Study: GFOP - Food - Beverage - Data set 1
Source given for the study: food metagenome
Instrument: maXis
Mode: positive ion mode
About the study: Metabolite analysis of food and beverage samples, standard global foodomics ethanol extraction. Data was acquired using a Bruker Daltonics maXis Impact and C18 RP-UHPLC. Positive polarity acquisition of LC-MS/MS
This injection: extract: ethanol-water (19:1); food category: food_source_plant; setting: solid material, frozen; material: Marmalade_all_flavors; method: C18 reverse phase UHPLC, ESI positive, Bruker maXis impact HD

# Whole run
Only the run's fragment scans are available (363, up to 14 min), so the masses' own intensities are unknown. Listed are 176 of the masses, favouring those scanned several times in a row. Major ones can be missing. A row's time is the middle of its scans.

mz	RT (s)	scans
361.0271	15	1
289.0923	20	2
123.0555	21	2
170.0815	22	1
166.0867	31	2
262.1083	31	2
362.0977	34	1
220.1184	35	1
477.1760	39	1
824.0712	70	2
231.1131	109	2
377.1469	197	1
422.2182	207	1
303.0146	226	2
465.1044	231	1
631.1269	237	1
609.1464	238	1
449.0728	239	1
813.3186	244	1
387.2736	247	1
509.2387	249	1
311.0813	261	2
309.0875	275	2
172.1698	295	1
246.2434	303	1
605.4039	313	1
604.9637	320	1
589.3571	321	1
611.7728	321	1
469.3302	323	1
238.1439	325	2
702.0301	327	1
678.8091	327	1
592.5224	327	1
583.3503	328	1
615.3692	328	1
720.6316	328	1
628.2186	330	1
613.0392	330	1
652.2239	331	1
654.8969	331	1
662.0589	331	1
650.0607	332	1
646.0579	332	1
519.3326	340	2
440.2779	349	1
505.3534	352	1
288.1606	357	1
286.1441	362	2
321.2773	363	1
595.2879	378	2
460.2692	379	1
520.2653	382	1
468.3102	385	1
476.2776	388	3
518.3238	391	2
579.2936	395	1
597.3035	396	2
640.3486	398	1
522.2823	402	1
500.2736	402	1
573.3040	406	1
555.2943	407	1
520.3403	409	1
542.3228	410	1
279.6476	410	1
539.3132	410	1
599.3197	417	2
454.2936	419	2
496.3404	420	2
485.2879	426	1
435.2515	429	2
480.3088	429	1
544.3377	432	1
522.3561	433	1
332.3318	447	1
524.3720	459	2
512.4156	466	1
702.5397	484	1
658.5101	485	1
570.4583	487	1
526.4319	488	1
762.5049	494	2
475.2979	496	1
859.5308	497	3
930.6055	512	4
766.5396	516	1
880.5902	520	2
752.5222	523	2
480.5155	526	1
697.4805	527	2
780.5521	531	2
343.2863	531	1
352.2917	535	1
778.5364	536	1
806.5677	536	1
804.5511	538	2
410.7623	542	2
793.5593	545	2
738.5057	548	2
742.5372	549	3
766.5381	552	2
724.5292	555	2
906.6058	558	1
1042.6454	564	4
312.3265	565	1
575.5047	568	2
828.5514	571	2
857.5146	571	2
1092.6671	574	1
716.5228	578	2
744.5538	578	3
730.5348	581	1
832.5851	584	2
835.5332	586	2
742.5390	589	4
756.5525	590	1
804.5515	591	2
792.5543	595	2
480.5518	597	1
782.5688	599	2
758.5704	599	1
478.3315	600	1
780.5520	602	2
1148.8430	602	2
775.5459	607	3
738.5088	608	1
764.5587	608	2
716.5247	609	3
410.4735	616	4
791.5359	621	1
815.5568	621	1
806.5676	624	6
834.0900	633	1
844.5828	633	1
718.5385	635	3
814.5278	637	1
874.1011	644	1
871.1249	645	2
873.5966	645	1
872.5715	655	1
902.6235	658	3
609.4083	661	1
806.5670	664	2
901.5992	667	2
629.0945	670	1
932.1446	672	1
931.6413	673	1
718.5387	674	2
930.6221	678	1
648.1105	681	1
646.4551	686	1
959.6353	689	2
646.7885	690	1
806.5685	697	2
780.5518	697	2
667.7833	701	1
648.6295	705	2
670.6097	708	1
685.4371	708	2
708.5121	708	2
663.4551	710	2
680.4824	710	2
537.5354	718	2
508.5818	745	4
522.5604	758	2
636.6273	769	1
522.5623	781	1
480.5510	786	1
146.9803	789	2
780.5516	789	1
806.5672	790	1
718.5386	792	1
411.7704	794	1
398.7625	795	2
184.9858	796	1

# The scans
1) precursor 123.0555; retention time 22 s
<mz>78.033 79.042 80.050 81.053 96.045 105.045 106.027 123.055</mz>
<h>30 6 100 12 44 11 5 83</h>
Nicotinamide, NC(=O)c1cccnc1; C6H6N2O, [M+H]+. No standard was run. Confidence 0.91. Likely class: Pyridines and derivatives.
Ranked candidates for C6H6N2O [M+H]+: Nicotinamide, NC(=O)c1cccnc1: 0.91; none of these: 0.09

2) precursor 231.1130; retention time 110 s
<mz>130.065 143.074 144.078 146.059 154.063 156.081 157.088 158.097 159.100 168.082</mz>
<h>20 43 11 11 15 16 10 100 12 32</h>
Neutral formula C13H14N2O2 ([M+H]+); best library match Tetrahydroharman-3-carboxylic acid, SMILES CC1NC(C(=O)O)Cc2c1[nH]c1ccccc21. Stereochemistry is not determined.

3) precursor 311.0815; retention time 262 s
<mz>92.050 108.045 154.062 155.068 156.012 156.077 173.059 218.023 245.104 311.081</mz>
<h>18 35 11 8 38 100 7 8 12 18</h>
[M+H]+ of C12H14N4O4S, probably Sulfadimethoxine, COc1cc(NS(=O)(=O)c2ccc(N)cc2)nc(OC)n1. Confidence 0.79.
Ranked candidates for C12H14N4O4S [M+H]+: Sulfadimethoxine, COc1cc(NS(=O)(=O)c2ccc(N)cc2)nc(OC)n1: 0.79; sulphamoprine, COc1cc(OC)nc(NS(=O)(=O)c2ccc(N)cc2)n1: 0.09; Sulfadoxine, COc1ncnc(NS(=O)(=O)c2ccc(N)cc2)c1OC: 0.05; none of these: 0.07

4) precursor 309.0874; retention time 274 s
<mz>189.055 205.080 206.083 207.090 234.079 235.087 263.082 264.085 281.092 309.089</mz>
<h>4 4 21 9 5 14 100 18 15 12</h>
Neutral losses: CO to 281.092, CH2O2 to 263.082, C2H2O3 to 235.087. [M+H]+ of C17H12N2O4, probably Flazin, O=C(O)c1cc2c([nH]c3ccccc32)c(-c2ccc(CO)o2)n1. Confidence 0.81.
Ranked candidates for C17H12N2O4 [M+H]+: Flazin, O=C(O)c1cc2c([nH]c3ccccc32)c(-c2ccc(CO)o2)n1: 0.81; none of these: 0.19

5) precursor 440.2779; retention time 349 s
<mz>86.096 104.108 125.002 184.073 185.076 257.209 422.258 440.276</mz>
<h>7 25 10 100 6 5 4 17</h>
lysophosphatidylcholine; LPC 12:0; C20H42NO7P; [M+H]+.

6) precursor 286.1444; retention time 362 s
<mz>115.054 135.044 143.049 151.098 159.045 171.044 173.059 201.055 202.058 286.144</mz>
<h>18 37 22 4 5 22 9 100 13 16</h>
Fragment formulas: 201.055 C12H9O3+, 171.044 C11H7O2+, 143.049 C10H7O+, 135.044 C8H7O2+. Putatively Piperine (C17H19NO3, [M+H]+): c12cc(C=CC=CC(=O)N3CCCCC3)ccc1OCO2 No standard was run, so an isomer is possible.

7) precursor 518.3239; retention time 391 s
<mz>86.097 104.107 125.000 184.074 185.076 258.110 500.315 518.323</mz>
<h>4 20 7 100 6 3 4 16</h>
Fragments are those of a lysophosphatidylcholine. Mass fits LPC 18:3, C26H48NO7P, as [M+H]+.

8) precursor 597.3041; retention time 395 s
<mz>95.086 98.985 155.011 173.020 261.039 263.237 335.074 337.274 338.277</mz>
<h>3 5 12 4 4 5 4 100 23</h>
Assigned product ions: 337.274 C21H37O3+, 263.237 C18H31O+, 155.011 C3H8O5P+. A weak lead: LPI 18:2, C27H49O12P, [M+H]+. Confidence 0.67.

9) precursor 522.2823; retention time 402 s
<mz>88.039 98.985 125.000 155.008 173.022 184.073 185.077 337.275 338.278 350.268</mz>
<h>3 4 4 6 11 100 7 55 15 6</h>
A weak lead: LPS 18:2, C24H44NO9P, [M+H]+. Confidence 0.66.

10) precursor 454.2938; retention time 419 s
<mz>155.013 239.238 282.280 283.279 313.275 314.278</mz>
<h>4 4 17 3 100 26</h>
Fragment formulas: 313.275 C19H37O3+, 282.280 C18H36NO+, 239.238 C16H31O+. LPE 16:0, C21H44NO7P, [M+H]+; lysophosphatidylethanolamine by its class-specific fragments. Branching and the place of the chain on the backbone are not determined.

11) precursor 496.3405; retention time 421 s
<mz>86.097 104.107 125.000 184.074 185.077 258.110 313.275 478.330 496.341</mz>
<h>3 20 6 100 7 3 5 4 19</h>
Fragments are those of a lysophosphatidylcholine. Mass fits LPC 16:0, C24H50NO7P, as [M+H]+. Branching and the place of the chain on the backbone are not determined.

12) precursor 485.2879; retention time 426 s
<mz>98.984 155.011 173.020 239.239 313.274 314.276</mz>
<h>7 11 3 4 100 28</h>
Fragment formulas: 313.274 C19H37O3+, 239.239 C16H31O+, 155.011 C3H8O5P+. [M+H]+ of LPG 16:0, C22H45O9P; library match, given at the level the spectrum supports. Branching and the place of the chain on the backbone are not determined.

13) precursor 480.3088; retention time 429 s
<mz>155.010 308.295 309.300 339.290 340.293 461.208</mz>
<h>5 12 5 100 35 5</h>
Fragments: 339.290 C21H39O3+, 308.295 C20H38NO+, 155.010 C3H8O5P+. LPE 18:1, C23H46NO7P, [M+H]+; lysophosphatidylethanolamine by its class-specific fragments.

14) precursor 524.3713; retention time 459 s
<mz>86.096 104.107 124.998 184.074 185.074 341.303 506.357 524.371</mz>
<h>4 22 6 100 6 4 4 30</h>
[M+H]+ of LPC 18:0, C26H54NO7P (rule-based lipid annotation). Branching and the place of the chain on the backbone are not determined.

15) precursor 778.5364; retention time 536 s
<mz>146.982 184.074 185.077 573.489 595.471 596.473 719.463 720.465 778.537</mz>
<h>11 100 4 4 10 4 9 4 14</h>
Lipid PC 36:6 (C44H76NO8P, [M+H]+); chains and positions are not fixed. Confidence 0.99.

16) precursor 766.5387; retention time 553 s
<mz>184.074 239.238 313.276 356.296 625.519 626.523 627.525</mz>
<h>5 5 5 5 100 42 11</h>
phosphatidylethanolamine; PE 38:5; C43H76NO8P; [M+H]+. Sum composition; the individual chains are not resolved.

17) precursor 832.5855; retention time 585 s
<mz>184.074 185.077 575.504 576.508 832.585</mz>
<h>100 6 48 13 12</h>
Fragments are those of a phosphatidylcholine. Mass fits PC 40:7, C48H82NO8P, as [M+H]+. Only the total of carbons and double bonds is known.

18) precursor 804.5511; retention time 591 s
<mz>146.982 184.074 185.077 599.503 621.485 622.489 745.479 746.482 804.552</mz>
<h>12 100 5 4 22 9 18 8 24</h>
Fragments: 745.479 C43H70O8P+, 599.503 C39H67O4+. Lipid PC 38:7 (C46H78NO8P, [M+H]+); chains and positions are not fixed. Confidence 0.94.

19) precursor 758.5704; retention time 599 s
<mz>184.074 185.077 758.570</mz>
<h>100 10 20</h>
Level 3: PC 34:2 | C42H80NO8P | [M+H]+. Sum composition; the individual chains are not resolved.

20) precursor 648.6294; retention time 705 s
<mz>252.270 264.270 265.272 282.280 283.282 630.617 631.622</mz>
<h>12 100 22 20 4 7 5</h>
Cer 18:1;O2/24:1, C42H81NO3, [M+H]+; ceramide by its class-specific fragments.

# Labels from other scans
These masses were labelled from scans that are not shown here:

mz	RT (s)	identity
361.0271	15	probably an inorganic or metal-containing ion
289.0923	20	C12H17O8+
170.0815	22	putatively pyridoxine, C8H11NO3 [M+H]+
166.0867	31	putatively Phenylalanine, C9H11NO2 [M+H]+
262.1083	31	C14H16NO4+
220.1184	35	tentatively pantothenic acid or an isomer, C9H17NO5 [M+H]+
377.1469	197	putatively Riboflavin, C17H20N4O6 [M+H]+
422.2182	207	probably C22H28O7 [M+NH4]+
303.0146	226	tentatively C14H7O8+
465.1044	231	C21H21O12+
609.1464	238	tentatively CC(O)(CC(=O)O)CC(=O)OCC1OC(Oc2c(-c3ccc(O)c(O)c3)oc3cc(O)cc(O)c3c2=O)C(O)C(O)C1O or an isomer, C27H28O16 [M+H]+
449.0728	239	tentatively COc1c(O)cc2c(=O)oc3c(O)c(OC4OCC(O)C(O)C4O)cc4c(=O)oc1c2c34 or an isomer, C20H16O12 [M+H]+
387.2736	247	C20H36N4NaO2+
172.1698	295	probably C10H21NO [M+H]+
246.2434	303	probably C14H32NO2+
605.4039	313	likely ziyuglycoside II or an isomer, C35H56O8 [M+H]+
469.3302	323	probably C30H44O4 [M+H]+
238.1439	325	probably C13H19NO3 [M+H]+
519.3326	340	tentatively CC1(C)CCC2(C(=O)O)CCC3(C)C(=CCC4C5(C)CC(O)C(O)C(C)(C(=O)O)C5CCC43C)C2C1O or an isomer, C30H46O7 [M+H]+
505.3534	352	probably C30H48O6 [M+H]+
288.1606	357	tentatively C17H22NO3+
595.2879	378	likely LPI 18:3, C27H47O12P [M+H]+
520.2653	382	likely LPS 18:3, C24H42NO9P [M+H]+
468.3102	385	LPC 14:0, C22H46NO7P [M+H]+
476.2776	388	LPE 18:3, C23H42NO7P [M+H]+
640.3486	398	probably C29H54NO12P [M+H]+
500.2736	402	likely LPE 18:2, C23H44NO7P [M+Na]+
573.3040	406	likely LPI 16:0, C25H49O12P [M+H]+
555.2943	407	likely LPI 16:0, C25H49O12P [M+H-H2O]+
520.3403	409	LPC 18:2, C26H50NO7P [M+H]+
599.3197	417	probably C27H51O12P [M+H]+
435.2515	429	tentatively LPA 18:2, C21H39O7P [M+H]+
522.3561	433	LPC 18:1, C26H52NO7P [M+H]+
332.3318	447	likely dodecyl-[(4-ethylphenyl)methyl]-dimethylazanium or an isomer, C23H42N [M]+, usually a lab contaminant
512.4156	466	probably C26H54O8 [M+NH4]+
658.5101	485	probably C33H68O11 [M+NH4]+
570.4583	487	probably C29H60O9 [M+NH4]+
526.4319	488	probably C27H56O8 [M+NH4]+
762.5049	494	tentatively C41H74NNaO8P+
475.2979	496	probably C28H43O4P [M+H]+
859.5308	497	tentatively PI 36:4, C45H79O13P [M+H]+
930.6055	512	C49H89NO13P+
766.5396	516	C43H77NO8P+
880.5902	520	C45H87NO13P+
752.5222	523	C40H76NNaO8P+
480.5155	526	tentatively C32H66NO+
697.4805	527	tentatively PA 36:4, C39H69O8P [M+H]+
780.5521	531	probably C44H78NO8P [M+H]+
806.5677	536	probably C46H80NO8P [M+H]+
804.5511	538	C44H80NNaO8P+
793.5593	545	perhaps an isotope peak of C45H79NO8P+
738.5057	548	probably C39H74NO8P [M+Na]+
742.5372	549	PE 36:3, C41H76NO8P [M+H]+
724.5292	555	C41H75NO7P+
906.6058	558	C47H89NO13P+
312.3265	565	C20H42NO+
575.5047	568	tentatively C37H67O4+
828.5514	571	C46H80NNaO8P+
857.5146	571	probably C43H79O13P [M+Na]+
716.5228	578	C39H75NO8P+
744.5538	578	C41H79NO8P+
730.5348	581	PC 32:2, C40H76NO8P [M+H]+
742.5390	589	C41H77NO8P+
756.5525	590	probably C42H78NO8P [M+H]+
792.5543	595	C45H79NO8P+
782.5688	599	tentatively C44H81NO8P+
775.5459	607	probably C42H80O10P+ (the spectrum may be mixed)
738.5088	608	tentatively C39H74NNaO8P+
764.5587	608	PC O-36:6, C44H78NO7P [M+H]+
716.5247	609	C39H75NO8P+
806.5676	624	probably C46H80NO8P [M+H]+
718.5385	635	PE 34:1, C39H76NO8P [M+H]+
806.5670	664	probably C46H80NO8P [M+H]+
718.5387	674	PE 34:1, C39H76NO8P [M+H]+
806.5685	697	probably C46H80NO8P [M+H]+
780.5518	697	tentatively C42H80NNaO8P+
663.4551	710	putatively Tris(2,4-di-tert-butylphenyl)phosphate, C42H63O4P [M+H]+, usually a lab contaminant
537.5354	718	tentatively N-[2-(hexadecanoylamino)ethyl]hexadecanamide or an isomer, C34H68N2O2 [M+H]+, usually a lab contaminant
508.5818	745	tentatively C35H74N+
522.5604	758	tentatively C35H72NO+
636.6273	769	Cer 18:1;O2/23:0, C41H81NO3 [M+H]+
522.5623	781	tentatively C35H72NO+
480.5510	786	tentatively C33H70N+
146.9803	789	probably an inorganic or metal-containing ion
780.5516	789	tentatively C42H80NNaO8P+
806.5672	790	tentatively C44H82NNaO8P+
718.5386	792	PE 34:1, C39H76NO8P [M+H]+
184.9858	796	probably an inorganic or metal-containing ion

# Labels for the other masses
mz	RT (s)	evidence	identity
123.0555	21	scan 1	Nicotinamide, C6H6N2O [M+H]+
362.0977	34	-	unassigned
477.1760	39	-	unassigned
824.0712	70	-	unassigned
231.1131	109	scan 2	putatively Tetrahydroharman-3-carboxylic acid, C13H14N2O2 [M+H]+
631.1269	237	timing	probably [M+Na]+ of the molecule that gives 609.1464 (C27H28O16)
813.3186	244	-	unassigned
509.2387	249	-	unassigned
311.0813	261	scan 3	likely Sulfadimethoxine, C12H14N4O4S [M+H]+, often an added standard
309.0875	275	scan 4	likely Flazin, C17H12N2O4 [M+H]+
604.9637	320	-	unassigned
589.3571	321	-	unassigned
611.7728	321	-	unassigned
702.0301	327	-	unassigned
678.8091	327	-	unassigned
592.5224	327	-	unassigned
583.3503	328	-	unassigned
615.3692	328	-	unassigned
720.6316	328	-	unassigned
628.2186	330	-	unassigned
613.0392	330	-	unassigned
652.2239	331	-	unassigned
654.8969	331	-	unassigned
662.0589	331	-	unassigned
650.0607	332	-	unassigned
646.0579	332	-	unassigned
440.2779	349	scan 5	LPC 12:0, C20H42NO7P [M+H]+
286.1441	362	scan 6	putatively Piperine, C17H19NO3 [M+H]+
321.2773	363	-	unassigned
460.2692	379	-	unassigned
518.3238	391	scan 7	LPC 18:3, C26H48NO7P [M+H]+
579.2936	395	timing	probably [M+H-H2O]+ of the molecule that gives 597.3035 (tentatively LPI 18:2)
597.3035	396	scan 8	tentatively LPI 18:2, C27H49O12P [M+H]+
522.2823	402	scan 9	tentatively LPS 18:2, C24H44NO9P [M+H]+
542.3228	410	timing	probably [M+Na]+ of the molecule that gives 520.3403 (LPC 18:2)
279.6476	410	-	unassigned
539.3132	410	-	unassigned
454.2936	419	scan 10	LPE 16:0, C21H44NO7P [M+H]+
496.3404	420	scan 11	LPC 16:0, C24H50NO7P [M+H]+
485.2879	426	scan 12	putatively LPG 16:0, C22H45O9P [M+H]+
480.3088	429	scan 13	LPE 18:1, C23H46NO7P [M+H]+
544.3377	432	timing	probably [M+Na]+ of the molecule that gives 522.3561 (LPC 18:1)
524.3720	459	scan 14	LPC 18:0, C26H54NO7P [M+H]+
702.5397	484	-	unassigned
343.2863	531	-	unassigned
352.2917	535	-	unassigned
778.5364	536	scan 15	PC 36:6, C44H76NO8P [M+H]+
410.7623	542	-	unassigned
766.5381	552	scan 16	PE 38:5, C43H76NO8P [M+H]+
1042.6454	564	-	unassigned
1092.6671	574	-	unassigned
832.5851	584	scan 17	PC 40:7, C48H82NO8P [M+H]+
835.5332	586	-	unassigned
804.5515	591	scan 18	PC 38:7, C46H78NO8P [M+H]+
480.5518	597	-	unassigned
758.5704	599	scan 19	PC 34:2, C42H80NO8P [M+H]+
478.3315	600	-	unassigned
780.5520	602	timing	probably [M+Na]+ of the molecule that gives 758.5704 (PC 34:2)
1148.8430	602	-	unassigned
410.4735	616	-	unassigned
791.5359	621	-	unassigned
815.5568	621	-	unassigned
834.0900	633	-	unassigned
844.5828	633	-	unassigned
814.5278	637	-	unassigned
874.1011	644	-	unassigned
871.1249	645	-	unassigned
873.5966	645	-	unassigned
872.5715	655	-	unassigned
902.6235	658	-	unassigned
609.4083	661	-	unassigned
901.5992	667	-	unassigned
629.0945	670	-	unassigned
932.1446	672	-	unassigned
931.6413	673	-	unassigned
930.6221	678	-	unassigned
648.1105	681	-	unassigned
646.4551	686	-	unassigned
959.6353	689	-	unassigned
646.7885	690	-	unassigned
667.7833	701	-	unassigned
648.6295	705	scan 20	Cer 18:1;O2/24:1, C42H81NO3 [M+H]+
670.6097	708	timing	probably [M+Na]+ of the molecule that gives 648.6295 (Cer 18:1;O2/24:1)
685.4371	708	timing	probably [M+Na]+ of the molecule that gives 663.4551 (putatively Tris(2,4-di-tert-butylphenyl)phosphate), usually a lab contaminant
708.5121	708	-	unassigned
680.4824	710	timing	probably [M+NH4]+ of the molecule that gives 663.4551 (putatively Tris(2,4-di-tert-butylphenyl)phosphate), usually a lab contaminant
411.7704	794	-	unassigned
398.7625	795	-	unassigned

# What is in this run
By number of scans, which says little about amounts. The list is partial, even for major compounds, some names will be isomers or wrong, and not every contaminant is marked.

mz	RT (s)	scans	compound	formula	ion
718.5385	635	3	PE 34:1	C39H76NO8P	[M+H]+
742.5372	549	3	PE 36:3	C41H76NO8P	[M+H]+
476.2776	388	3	LPE 18:3	C23H42NO7P	[M+H]+
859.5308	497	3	tentatively PI 36:4	C45H79O13P	[M+H]+
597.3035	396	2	tentatively LPI 18:2	C27H49O12P	[M+H]+
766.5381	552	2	PE 38:5	C43H76NO8P	[M+H]+
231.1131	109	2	putatively Tetrahydroharman-3-carboxylic acid	C13H14N2O2	[M+H]+
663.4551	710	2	putatively Tris(2,4-di-tert-butylphenyl)phosphate, usually a lab contaminant	C42H63O4P	[M+H]+
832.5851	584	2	PC 40:7	C48H82NO8P	[M+H]+
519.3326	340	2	tentatively CC1(C)CCC2(C(=O)O)CCC3(C)C(=CCC4C5(C)CC(O)C(O)C(C)(C(=O)O)C5CCC43C)C2C1O or an isomer	C30H46O7	[M+H]+
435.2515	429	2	tentatively LPA 18:2	C21H39O7P	[M+H]+
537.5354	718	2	tentatively N-[2-(hexadecanoylamino)ethyl]hexadecanamide or an isomer, usually a lab contaminant	C34H68N2O2	[M+H]+
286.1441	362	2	putatively Piperine	C17H19NO3	[M+H]+
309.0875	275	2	likely Flazin	C17H12N2O4	[M+H]+
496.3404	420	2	LPC 16:0	C24H50NO7P	[M+H]+
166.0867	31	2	putatively Phenylalanine	C9H11NO2	[M+H]+
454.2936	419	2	LPE 16:0	C21H44NO7P	[M+H]+
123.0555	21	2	Nicotinamide	C6H6N2O	[M+H]+
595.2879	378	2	likely LPI 18:3	C27H47O12P	[M+H]+
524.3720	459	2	LPC 18:0	C26H54NO7P	[M+H]+
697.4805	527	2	tentatively PA 36:4	C39H69O8P	[M+H]+
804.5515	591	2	PC 38:7	C46H78NO8P	[M+H]+
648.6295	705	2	Cer 18:1;O2/24:1	C42H81NO3	[M+H]+
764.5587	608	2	PC O-36:6	C44H78NO7P	[M+H]+
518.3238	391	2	LPC 18:3	C26H48NO7P	[M+H]+
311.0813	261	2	likely Sulfadimethoxine, often an added standard	C12H14N4O4S	[M+H]+
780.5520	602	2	PC 34:2	C42H80NO8P	probably [M+Na]+
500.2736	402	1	likely LPE 18:2	C23H44NO7P	[M+Na]+
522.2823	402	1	tentatively LPS 18:2	C24H44NO9P	[M+H]+
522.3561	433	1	LPC 18:1	C26H52NO7P	[M+H]+
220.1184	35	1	tentatively pantothenic acid or an isomer	C9H17NO5	[M+H]+
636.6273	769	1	Cer 18:1;O2/23:0	C41H81NO3	[M+H]+
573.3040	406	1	likely LPI 16:0	C25H49O12P	[M+H]+
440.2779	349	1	LPC 12:0	C20H42NO7P	[M+H]+
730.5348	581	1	PC 32:2	C40H76NO8P	[M+H]+
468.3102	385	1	LPC 14:0	C22H46NO7P	[M+H]+
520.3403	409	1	LPC 18:2	C26H50NO7P	[M+H]+
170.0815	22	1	putatively pyridoxine	C8H11NO3	[M+H]+
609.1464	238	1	tentatively CC(O)(CC(=O)O)CC(=O)OCC1OC(Oc2c(-c3ccc(O)c(O)c3)oc3cc(O)cc(O)c3c2=O)C(O)C(O)C1O or an isomer	C27H28O16	[M+H]+
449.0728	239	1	tentatively COc1c(O)cc2c(=O)oc3c(O)c(OC4OCC(O)C(O)C4O)cc4c(=O)oc1c2c34 or an isomer	C20H16O12	[M+H]+
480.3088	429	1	LPE 18:1	C23H46NO7P	[M+H]+
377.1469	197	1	putatively Riboflavin	C17H20N4O6	[M+H]+
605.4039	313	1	likely ziyuglycoside II or an isomer	C35H56O8	[M+H]+
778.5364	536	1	PC 36:6	C44H76NO8P	[M+H]+
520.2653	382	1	likely LPS 18:3	C24H42NO9P	[M+H]+
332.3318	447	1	likely dodecyl-[(4-ethylphenyl)methyl]-dimethylazanium or an isomer, usually a lab contaminant	C23H42N	[M]+
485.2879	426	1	putatively LPG 16:0	C22H45O9P	[M+H]+